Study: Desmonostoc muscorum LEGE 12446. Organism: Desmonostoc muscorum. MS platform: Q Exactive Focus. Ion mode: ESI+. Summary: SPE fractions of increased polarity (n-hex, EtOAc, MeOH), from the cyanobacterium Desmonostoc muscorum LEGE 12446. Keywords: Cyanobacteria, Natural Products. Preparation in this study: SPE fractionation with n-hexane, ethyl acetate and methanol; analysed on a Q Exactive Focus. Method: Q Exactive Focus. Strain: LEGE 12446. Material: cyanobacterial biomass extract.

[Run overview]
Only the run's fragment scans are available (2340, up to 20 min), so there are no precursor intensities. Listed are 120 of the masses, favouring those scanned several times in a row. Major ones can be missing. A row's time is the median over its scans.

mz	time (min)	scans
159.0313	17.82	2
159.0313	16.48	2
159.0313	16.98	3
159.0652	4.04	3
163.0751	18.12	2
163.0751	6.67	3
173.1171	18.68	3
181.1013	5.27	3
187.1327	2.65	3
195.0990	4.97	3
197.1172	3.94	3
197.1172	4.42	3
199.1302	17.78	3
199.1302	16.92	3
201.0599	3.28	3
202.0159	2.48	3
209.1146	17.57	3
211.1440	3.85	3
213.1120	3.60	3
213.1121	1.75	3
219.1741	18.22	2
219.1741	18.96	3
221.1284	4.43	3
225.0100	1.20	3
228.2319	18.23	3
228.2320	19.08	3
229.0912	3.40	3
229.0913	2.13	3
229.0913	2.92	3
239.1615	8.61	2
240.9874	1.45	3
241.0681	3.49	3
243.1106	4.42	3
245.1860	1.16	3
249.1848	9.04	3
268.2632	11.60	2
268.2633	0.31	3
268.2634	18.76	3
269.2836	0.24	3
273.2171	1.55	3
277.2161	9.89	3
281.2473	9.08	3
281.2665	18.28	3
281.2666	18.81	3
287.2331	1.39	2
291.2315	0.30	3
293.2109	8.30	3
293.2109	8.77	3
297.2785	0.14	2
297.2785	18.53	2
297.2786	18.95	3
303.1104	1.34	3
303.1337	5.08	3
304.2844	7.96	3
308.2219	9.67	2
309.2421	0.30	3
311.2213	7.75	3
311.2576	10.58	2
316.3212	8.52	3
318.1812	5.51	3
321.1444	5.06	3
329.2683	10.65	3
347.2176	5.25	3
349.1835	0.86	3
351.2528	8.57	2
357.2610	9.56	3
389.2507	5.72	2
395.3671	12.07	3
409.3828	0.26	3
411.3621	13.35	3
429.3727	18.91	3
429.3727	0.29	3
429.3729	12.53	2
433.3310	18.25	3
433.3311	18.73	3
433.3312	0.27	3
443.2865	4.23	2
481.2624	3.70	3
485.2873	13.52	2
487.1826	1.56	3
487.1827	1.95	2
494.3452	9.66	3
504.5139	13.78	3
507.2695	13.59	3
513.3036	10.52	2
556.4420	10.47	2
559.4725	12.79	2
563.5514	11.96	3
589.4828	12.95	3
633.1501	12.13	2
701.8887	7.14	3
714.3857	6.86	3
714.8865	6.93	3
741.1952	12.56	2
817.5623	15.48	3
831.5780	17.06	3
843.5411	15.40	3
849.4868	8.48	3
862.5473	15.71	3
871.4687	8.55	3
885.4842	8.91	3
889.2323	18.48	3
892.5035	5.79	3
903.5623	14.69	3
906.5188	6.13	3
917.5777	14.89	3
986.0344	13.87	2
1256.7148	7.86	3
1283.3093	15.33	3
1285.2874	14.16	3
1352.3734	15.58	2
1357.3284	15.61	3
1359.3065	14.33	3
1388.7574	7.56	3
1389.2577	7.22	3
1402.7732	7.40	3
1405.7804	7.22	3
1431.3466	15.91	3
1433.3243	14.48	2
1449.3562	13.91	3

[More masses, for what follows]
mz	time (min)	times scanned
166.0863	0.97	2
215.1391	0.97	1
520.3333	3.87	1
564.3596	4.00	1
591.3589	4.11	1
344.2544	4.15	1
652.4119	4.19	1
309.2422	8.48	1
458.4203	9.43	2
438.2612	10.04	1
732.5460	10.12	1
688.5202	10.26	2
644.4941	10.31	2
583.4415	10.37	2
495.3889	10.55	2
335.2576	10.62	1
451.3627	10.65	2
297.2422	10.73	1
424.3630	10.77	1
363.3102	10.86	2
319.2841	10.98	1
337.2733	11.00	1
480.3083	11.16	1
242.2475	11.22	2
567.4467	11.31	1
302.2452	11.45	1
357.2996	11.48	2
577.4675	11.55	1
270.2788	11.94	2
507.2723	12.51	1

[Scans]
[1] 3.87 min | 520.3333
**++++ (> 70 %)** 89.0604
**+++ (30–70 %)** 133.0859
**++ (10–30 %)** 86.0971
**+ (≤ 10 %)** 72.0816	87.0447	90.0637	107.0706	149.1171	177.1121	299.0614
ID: Likely undecaethylene glycol, OCCOCCOCCOCCOCCOCCOCCOCCOCCOCCOCCO (C22H46O12, [M+NH4]+). Estimated probability 0.76.
Annotated peaks:
  87.0447 = C4H7O2+
  89.0604 = C4H9O2+ (piece *CCOCCO)
  107.0706 = C4H11O3+ (piece *OCCOCCO)
  133.0859 = C6H13O3+ (piece *CCOCCOCCO)
  149.1171 = C7H17O3+
Possible structures for C22H46O12 [M+NH4]+ (probability):
  undecaethylene glycol, OCCOCCOCCOCCOCCOCCOCCOCCOCCOCCOCCO (0.76)
  other (0.24)

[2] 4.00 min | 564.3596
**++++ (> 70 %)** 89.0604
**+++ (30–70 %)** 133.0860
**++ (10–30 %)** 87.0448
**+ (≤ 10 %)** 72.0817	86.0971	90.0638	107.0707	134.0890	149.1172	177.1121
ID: [M+NH4]+ of C24H50O13: dodecaethylene glycol, OCCOCCOCCOCCOCCOCCOCCOCCOCCOCCOCCOCCO. Estimated probability 0.94. Class: Organooxygen compounds.
Annotated peaks:
  87.0448 = C4H7O2+
  89.0604 = C4H9O2+ (piece *CCOCCO)
  107.0707 = C4H11O3+ (piece *OCCOCCO)
  133.0860 = C6H13O3+ (piece *CCOCCOCCO)
  149.1172 = C7H17O3+
Possible structures for C24H50O13 [M+NH4]+ (probability):
  dodecaethylene glycol, OCCOCCOCCOCCOCCOCCOCCOCCOCCOCCOCCOCCO (0.94)
  other (0.06)

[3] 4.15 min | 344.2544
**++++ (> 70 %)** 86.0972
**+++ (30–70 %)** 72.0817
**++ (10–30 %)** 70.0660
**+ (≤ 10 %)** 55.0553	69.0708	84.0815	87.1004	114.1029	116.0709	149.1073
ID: Tentatively Val-Leu-Ile, CCC(C)C(NC(=O)C(CC(C)C)NC(=O)C(N)C(C)C)C(=O)O or a related isomer (C17H33N3O4, [M+H]+). Estimated probability 0.50. Class: Polypeptides.
Annotated peaks:
  69.0708 = C5H9+
  70.0660 = C4H8N+
  72.0817 = C4H10N+
  84.0815 = C5H10N+
  86.0972 = C5H12N+
  149.1073 = C9H13N2+

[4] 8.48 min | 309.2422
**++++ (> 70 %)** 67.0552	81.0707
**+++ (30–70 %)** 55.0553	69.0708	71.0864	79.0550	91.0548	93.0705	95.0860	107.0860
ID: Tentatively the lipid MG 16:2 (C19H34O4, [M+H-H2O]+). Estimated probability 0.56.
Annotated peaks:
  55.0553 = C4H7+
  67.0552 = C5H7+
  69.0708 = C5H9+
  71.0864 = C5H11+
  79.0550 = C6H7+
  81.0707 = C6H9+
  91.0548 = C7H7+
  93.0705 = C7H9+
  95.0860 = C7H11+
  107.0860 = C8H11+

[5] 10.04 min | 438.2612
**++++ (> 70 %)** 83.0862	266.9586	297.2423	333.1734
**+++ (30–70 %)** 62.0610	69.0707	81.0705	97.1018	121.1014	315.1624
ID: LPE 15:1, C20H40NO7P, [M+H]+; lysophosphatidylethanolamine by its class-specific fragments. Double-bond position and branching are not determined.
Annotated peaks:
  62.0610 = C2H8NO+
  69.0707 = C5H9+
  81.0705 = C6H9+
  83.0862 = C6H11+
  97.1018 = C7H13+
  121.1014 = C9H13+

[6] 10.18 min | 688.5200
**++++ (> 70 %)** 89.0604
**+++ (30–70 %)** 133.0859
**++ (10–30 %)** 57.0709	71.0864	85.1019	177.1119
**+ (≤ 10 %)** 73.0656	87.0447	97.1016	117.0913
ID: Tentatively CCCCCCCCCCCCOCCOCCOCCOCCOCCOCCOCCOCCOCCOCCOCCO or a related isomer (C34H70O12, [M+NH4]+). Estimated probability 0.57. Class: Organooxygen compounds.
Annotated peaks:
  57.0709 = C4H9+
  71.0864 = C5H11+
  73.0656 = C4H9O+
  85.1019 = C6H13+
  87.0447 = C4H7O2+
  89.0604 = C4H9O2+
  97.1016 = C7H13+
  117.0913 = C6H13O2+
  133.0859 = C6H13O3+

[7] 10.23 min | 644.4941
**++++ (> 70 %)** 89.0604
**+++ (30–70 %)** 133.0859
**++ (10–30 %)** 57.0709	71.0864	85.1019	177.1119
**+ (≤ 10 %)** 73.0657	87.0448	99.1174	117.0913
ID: Tentatively CCCCCCCCCCCCOCCOCCOCCOCCOCCOCCOCCOCCOCCOCCO or a related isomer (C32H66O11, [M+NH4]+). Estimated probability 0.54. Class: Organooxygen compounds.
Annotated peaks:
  57.0709 = C4H9+
  71.0864 = C5H11+
  73.0657 = C4H9O+
  85.1019 = C6H13+
  87.0448 = C4H7O2+
  89.0604 = C4H9O2+
  99.1174 = C7H15+
  117.0913 = C6H13O2+
  133.0859 = C6H13O3+

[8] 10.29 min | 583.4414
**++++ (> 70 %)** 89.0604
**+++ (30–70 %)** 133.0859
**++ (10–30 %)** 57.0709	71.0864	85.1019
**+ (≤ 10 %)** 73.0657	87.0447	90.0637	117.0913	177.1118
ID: Likely Polidocanol, CCCCCCCCCCCCOCCOCCOCCOCCOCCOCCOCCOCCOCCO or a close isomer (C30H62O10, [M+H]+). Estimated probability 0.87. Class: Organooxygen compounds.
Annotated peaks:
  57.0709 = C4H9+
  71.0864 = C5H11+
  73.0657 = C4H9O+
  85.1019 = C6H13+
  87.0447 = C4H7O2+
  89.0604 = C4H9O2+
  117.0913 = C6H13O2+
  133.0859 = C6H13O3+

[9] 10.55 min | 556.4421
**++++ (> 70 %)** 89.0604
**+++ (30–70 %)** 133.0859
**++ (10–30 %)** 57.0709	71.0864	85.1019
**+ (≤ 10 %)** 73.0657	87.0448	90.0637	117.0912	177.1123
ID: Likely Octaethylene glycol monododecyl ether, CCCCCCCCCCCCOCCOCCOCCOCCOCCOCCOCCOCCO or a close isomer (C28H58O9, [M+NH4]+). Estimated probability 0.74. Class: Organooxygen compounds.
Annotated peaks:
  57.0709 = C4H9+
  71.0864 = C5H11+
  73.0657 = C4H9O+
  85.1019 = C6H13+
  89.0604 = C4H9O2+
  117.0912 = C6H13O2+
  133.0859 = C6H13O3+
  177.1123 = C8H17O4+

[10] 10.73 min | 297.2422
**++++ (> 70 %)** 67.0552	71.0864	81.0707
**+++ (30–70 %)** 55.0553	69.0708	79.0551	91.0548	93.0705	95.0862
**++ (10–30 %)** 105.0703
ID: Tentatively the lipid FA 18:2;O (C18H32O3, [M+H]+). Estimated probability 0.59.
Annotated peaks:
  55.0553 = C4H7+
  67.0552 = C5H7+
  69.0708 = C5H9+
  71.0864 = C5H11+
  79.0551 = C6H7+
  81.0707 = C6H9+
  91.0548 = C7H7+
  93.0705 = C7H9+
  95.0862 = C7H11+
  105.0703 = C8H9+

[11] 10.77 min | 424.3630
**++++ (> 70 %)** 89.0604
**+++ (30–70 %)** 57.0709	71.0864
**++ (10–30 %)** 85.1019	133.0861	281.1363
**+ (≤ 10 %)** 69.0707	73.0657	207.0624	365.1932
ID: Tentatively Laureth-5, CCCCCCCCCCCCOCCOCCOCCOCCOCCO or a related isomer (C22H46O6, [M+NH4]+). Estimated probability 0.65. Class: Organooxygen compounds.
Annotated peaks:
  57.0709 = C4H9+
  69.0707 = C5H9+
  71.0864 = C5H11+
  73.0657 = C4H9O+
  85.1019 = C6H13+

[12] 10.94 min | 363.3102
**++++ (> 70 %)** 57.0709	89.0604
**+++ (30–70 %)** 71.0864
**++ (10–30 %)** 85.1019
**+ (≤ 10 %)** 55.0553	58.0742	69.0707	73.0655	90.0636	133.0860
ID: Likely 3,6,9,12-Tetraoxatetracosan-1-ol, CCCCCCCCCCCCOCCOCCOCCOCCO or a close isomer (C20H42O5, [M+H]+). Estimated probability 0.88. Class: Organooxygen compounds.
Annotated peaks:
  57.0709 = C4H9+
  69.0707 = C5H9+
  71.0864 = C5H11+
  73.0655 = C4H9O+
  85.1019 = C6H13+

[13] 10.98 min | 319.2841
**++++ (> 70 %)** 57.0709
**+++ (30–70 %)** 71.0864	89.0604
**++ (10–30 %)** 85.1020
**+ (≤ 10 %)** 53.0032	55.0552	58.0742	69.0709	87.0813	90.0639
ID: C18H38O4, seen as [M+H]+. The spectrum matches Triethylene Glycol Monododecyl Ether, C(CCCCCCCCCCC)OCCOCCOCCO (MSI level 2). Chain, branch and double-bond positions are not determined.
Annotated peaks:
  57.0709 = C4H9+
  69.0709 = C5H9+
  71.0864 = C5H11+
  85.1020 = C6H13+

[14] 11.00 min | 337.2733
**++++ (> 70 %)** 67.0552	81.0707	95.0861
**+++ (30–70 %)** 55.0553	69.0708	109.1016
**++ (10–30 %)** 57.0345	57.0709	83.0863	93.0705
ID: Tentatively the lipid MG 18:2 (C21H38O4, [M+H-H2O]+). Estimated probability 0.70.
Annotated peaks:
  55.0553 = C4H7+
  57.0345 = C3H5O+
  57.0709 = C4H9+
  67.0552 = C5H7+
  69.0708 = C5H9+
  81.0707 = C6H9+
  83.0863 = C6H11+
  93.0705 = C7H9+
  95.0861 = C7H11+
  109.1016 = C8H13+

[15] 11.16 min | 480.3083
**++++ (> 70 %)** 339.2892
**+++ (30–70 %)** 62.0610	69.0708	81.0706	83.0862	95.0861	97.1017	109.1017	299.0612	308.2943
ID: Fragments are those of a lysophosphatidylethanolamine. Mass fits LPE 18:1, C23H46NO7P, as [M+H]+. The chain is known only by its carbons and double bonds.
Annotated peaks:
  62.0610 = C2H8NO+
  69.0708 = C5H9+
  81.0706 = C6H9+
  83.0862 = C6H11+
  95.0861 = C7H11+
  97.1017 = C7H13+
  109.1017 = C8H13+

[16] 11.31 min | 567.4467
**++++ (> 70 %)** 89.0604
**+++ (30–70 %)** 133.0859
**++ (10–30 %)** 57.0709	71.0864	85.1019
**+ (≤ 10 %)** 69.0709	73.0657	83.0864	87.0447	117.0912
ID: Tentatively CCCCCCCCCCCCCCOCCOCCOCCOCCOCCOCCOCCOCCO or a related isomer (C30H62O9, [M+H]+). Estimated probability 0.52. Class: Organooxygen compounds.
Annotated peaks:
  57.0709 = C4H9+
  69.0709 = C5H9+
  71.0864 = C5H11+
  73.0657 = C4H9O+
  85.1019 = C6H13+
  87.0447 = C4H7O2+
  89.0604 = C4H9O2+
  117.0912 = C6H13O2+
  133.0859 = C6H13O3+

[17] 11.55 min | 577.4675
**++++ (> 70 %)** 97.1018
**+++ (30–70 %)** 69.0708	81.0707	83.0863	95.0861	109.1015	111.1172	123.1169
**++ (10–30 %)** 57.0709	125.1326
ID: Likely CC(O)CCCCCCCCCCCCCCCCCCCCCC(O)CCOC1OC(CO)C(O)C(O)C1O or a close isomer (C32H64O8, [M+H]+). Estimated probability 0.75. Class: Fatty Acyls.
Annotated peaks:
  57.0709 = C4H9+
  69.0708 = C5H9+
  81.0707 = C6H9+
  83.0863 = C6H11+
  95.0861 = C7H11+
  97.1018 = C7H13+
  109.1015 = C8H13+
  111.1172 = C8H15+
  123.1169 = C9H15+
  125.1326 = C9H17+

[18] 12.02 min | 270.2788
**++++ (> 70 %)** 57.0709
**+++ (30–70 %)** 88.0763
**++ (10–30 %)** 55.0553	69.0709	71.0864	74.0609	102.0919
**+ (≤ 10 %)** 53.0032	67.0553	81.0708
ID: Tentatively Heptadecanamide, CCCCCCCCCCCCCCCCC(N)=O or a related isomer (C17H35NO, [M+H]+). Estimated probability 0.56. Class: Fatty Acyls.
Annotated peaks:
  55.0553 = C4H7+
  57.0709 = C4H9+
  67.0553 = C5H7+
  69.0709 = C5H9+
  71.0864 = C5H11+
  74.0609 = C3H8NO+
  81.0708 = C6H9+
  88.0763 = C4H10NO+
  102.0919 = C5H12NO+

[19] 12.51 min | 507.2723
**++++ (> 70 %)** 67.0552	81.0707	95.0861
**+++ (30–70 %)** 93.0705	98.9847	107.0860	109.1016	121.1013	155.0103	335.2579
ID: Likely the lipid LPG 18:3 (C24H43O9P, [M+H]+). Estimated probability 0.89.
Annotated peaks:
  67.0552 = C5H7+
  81.0707 = C6H9+
  93.0705 = C7H9+
  95.0861 = C7H11+
  98.9847 = H4O4P+
  107.0860 = C8H11+
  109.1016 = C8H13+
  121.1013 = C9H13+

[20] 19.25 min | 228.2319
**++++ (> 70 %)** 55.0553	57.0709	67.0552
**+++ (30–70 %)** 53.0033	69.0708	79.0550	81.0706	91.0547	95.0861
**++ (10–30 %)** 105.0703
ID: Tentatively Tetradecanamide, CCCCCCCCCCCCCC(N)=O or a related isomer (C14H29NO, [M+H]+). Estimated probability 0.52.
Annotated peaks:
  55.0553 = C4H7+
  57.0709 = C4H9+
  67.0552 = C5H7+
  69.0708 = C5H9+
  79.0550 = C6H7+
  81.0706 = C6H9+
  95.0861 = C7H11+
Possible structures for C14H29NO [M+H]+ (probability):
  Tetradecanamide, CCCCCCCCCCCCCC(N)=O (0.36)
  other (0.64)

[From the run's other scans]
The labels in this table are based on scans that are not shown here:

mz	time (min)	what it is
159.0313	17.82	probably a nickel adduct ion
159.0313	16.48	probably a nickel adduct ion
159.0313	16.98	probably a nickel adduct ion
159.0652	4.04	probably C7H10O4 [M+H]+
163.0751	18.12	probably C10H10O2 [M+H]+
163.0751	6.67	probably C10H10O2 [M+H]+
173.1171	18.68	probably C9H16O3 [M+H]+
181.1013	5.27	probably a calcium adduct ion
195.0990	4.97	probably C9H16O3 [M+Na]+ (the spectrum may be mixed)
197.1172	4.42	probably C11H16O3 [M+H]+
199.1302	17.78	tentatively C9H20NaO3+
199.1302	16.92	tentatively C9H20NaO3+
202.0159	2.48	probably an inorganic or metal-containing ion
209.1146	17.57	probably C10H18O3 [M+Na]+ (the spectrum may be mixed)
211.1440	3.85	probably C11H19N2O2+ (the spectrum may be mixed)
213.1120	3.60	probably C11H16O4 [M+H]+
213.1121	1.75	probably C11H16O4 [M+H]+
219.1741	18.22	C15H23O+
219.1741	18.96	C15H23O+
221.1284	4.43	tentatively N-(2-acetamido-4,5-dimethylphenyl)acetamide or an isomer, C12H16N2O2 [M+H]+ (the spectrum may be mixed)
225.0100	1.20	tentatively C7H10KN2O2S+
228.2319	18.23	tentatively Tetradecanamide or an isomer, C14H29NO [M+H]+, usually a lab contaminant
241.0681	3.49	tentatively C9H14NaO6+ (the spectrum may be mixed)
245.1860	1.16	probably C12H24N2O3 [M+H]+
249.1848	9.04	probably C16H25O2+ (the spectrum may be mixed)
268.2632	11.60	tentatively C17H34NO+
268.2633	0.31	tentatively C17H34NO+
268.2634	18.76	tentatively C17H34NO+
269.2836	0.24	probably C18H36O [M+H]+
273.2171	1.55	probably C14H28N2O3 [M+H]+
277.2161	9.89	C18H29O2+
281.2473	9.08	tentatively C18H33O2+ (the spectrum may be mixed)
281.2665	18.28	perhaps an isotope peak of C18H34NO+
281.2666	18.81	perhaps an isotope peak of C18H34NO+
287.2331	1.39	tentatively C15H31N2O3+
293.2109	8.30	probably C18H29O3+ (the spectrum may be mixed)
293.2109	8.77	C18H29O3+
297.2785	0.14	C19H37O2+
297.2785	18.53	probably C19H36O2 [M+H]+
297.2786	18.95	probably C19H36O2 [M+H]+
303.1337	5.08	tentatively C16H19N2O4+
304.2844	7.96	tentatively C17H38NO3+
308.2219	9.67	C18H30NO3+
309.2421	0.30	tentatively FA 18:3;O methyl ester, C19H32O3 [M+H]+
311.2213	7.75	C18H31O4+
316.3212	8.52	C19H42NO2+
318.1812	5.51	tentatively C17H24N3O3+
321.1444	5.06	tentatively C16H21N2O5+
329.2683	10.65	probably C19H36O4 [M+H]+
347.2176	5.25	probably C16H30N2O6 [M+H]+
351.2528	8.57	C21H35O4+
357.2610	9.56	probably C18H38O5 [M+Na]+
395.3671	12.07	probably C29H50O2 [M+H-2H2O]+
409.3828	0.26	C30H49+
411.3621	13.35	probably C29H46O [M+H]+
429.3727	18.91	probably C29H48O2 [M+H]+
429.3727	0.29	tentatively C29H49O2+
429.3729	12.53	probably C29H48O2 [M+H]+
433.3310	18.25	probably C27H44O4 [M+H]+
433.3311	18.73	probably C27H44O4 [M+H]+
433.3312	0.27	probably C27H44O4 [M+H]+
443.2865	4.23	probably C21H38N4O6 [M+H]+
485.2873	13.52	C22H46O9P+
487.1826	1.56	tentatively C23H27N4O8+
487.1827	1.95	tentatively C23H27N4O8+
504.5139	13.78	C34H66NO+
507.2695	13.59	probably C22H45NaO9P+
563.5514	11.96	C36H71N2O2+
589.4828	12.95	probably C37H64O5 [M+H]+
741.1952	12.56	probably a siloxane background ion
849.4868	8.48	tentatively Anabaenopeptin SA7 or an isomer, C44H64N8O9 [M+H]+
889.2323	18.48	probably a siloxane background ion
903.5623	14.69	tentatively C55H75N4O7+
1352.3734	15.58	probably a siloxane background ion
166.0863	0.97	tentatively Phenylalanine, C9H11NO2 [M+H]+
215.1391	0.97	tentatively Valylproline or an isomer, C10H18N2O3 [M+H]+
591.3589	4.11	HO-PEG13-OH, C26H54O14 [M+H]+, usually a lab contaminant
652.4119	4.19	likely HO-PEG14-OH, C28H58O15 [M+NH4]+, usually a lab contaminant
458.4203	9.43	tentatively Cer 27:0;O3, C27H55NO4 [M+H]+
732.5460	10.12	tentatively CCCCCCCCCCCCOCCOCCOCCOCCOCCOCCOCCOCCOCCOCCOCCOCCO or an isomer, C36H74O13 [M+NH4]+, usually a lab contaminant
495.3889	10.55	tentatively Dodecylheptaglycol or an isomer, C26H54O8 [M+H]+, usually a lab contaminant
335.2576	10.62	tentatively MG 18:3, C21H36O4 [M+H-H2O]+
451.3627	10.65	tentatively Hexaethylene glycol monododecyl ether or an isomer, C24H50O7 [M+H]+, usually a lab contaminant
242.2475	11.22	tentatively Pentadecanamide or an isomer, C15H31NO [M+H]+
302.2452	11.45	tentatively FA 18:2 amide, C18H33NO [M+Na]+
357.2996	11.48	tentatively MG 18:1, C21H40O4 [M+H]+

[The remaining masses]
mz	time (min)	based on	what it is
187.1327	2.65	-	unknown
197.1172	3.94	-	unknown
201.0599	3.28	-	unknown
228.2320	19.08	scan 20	tentatively Tetradecanamide or an isomer, C14H29NO [M+H]+, usually a lab contaminant
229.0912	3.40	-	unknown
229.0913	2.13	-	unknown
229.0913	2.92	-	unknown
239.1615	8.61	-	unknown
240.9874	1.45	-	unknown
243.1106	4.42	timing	probably [M+Na]+ of the molecule that gives 221.1284 (tentatively N-(2-acetamido-4,5-dimethylphenyl)acetamide or an isomer)
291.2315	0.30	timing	probably [M+H-H2O]+ of the molecule that gives 309.2421 (tentatively FA 18:3;O methyl ester)
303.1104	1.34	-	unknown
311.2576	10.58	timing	probably [M+H-H2O]+ of the molecule that gives 329.2683 (C19H36O4)
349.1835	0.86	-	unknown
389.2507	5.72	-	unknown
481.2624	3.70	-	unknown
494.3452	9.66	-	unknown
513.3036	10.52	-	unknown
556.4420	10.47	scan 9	likely Octaethylene glycol monododecyl ether or an isomer, C28H58O9 [M+NH4]+, usually a lab contaminant
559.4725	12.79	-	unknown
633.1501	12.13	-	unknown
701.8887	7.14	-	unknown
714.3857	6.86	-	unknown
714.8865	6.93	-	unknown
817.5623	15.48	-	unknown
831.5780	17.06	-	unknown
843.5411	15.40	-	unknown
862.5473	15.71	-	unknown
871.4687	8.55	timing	probably [M+Na]+ of the molecule that gives 849.4868 (tentatively Anabaenopeptin SA7 or an isomer)
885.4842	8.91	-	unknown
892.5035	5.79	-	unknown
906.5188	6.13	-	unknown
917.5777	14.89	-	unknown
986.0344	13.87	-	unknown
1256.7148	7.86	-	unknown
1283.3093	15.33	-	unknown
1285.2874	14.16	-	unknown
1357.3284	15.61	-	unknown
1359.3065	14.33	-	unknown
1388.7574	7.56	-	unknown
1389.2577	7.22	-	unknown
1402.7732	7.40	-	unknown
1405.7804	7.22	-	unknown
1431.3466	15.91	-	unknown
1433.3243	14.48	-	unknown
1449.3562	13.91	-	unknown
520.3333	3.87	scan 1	likely undecaethylene glycol, C22H46O12 [M+NH4]+, usually a lab contaminant
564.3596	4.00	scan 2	dodecaethylene glycol, C24H50O13 [M+NH4]+, usually a lab contaminant
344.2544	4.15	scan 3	tentatively Val-Leu-Ile or an isomer, C17H33N3O4 [M+H]+
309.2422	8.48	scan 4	tentatively MG 16:2, C19H34O4 [M+H-H2O]+
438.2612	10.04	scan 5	LPE 15:1, C20H40NO7P [M+H]+
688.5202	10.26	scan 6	tentatively CCCCCCCCCCCCOCCOCCOCCOCCOCCOCCOCCOCCOCCOCCOCCO or an isomer, C34H70O12 [M+NH4]+, usually a lab contaminant
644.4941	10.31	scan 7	tentatively CCCCCCCCCCCCOCCOCCOCCOCCOCCOCCOCCOCCOCCOCCO or an isomer, C32H66O11 [M+NH4]+, usually a lab contaminant
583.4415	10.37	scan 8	likely Polidocanol or an isomer, C30H62O10 [M+H]+, usually a lab contaminant
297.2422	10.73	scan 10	tentatively FA 18:2;O, C18H32O3 [M+H]+
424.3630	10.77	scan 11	tentatively Laureth-5 or an isomer, C22H46O6 [M+NH4]+, usually a lab contaminant
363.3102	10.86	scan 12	likely 3,6,9,12-Tetraoxatetracosan-1-ol or an isomer, C20H42O5 [M+H]+, usually a lab contaminant
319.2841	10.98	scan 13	putatively Triethylene Glycol Monododecyl Ether or an isomer, C18H38O4 [M+H]+, usually a lab contaminant
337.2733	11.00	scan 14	tentatively MG 18:2, C21H38O4 [M+H-H2O]+
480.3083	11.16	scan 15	LPE 18:1, C23H46NO7P [M+H]+
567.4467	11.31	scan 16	tentatively CCCCCCCCCCCCCCOCCOCCOCCOCCOCCOCCOCCOCCO or an isomer, C30H62O9 [M+H]+, usually a lab contaminant
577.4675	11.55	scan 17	likely CC(O)CCCCCCCCCCCCCCCCCCCCCC(O)CCOC1OC(CO)C(O)C(O)C1O or an isomer, C32H64O8 [M+H]+
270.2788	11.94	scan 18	tentatively Heptadecanamide or an isomer, C17H35NO [M+H]+, usually a lab contaminant
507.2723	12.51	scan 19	likely LPG 18:3, C24H43O9P [M+H]+

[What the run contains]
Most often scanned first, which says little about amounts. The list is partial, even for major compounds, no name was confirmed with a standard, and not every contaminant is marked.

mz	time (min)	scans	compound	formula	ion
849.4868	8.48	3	tentatively Anabaenopeptin SA7 or an isomer	C44H64N8O9	[M+H]+
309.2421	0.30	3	tentatively FA 18:3;O methyl ester	C19H32O3	[M+H]+
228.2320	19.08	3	tentatively Tetradecanamide or an isomer, usually a lab contaminant	C14H29NO	[M+H]+
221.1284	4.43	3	tentatively N-(2-acetamido-4,5-dimethylphenyl)acetamide or an isomer (the spectrum may be mixed)	C12H16N2O2	[M+H]+
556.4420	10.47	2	likely Octaethylene glycol monododecyl ether or an isomer, usually a lab contaminant	C28H58O9	[M+NH4]+
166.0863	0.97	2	tentatively Phenylalanine	C9H11NO2	[M+H]+
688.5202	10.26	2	tentatively CCCCCCCCCCCCOCCOCCOCCOCCOCCOCCOCCOCCOCCOCCOCCO or an isomer, usually a lab contaminant	C34H70O12	[M+NH4]+
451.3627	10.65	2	tentatively Hexaethylene glycol monododecyl ether or an isomer, usually a lab contaminant	C24H50O7	[M+H]+
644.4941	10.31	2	tentatively CCCCCCCCCCCCOCCOCCOCCOCCOCCOCCOCCOCCOCCOCCO or an isomer, usually a lab contaminant	C32H66O11	[M+NH4]+
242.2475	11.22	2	tentatively Pentadecanamide or an isomer	C15H31NO	[M+H]+
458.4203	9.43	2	tentatively Cer 27:0;O3	C27H55NO4	[M+H]+
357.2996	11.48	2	tentatively MG 18:1	C21H40O4	[M+H]+
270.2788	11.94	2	tentatively Heptadecanamide or an isomer, usually a lab contaminant	C17H35NO	[M+H]+
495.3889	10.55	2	tentatively Dodecylheptaglycol or an isomer, usually a lab contaminant	C26H54O8	[M+H]+
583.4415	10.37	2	likely Polidocanol or an isomer, usually a lab contaminant	C30H62O10	[M+H]+
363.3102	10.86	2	likely 3,6,9,12-Tetraoxatetracosan-1-ol or an isomer, usually a lab contaminant	C20H42O5	[M+H]+
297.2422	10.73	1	tentatively FA 18:2;O	C18H32O3	[M+H]+
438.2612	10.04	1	LPE 15:1	C20H40NO7P	[M+H]+
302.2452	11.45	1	tentatively FA 18:2 amide	C18H33NO	[M+Na]+
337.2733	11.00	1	tentatively MG 18:2	C21H38O4	[M+H-H2O]+
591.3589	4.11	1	HO-PEG13-OH, usually a lab contaminant	C26H54O14	[M+H]+
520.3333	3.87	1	likely undecaethylene glycol, usually a lab contaminant	C22H46O12	[M+NH4]+
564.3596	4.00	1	dodecaethylene glycol, usually a lab contaminant	C24H50O13	[M+NH4]+
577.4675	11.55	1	likely CC(O)CCCCCCCCCCCCCCCCCCCCCC(O)CCOC1OC(CO)C(O)C(O)C1O or an isomer	C32H64O8	[M+H]+
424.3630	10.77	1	tentatively Laureth-5 or an isomer, usually a lab contaminant	C22H46O6	[M+NH4]+
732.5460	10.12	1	tentatively CCCCCCCCCCCCOCCOCCOCCOCCOCCOCCOCCOCCOCCOCCOCCOCCO or an isomer, usually a lab contaminant	C36H74O13	[M+NH4]+
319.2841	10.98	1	putatively Triethylene Glycol Monododecyl Ether or an isomer, usually a lab contaminant	C18H38O4	[M+H]+
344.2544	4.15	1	tentatively Val-Leu-Ile or an isomer	C17H33N3O4	[M+H]+
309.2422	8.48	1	tentatively MG 16:2	C19H34O4	[M+H-H2O]+
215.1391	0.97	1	tentatively Valylproline or an isomer	C10H18N2O3	[M+H]+
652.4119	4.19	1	likely HO-PEG14-OH, usually a lab contaminant	C28H58O15	[M+NH4]+
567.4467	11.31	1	tentatively CCCCCCCCCCCCCCOCCOCCOCCOCCOCCOCCOCCOCCO or an isomer, usually a lab contaminant	C30H62O9	[M+H]+
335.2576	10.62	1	tentatively MG 18:3	C21H36O4	[M+H-H2O]+
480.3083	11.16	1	LPE 18:1	C23H46NO7P	[M+H]+
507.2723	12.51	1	likely LPG 18:3	C24H43O9P	[M+H]+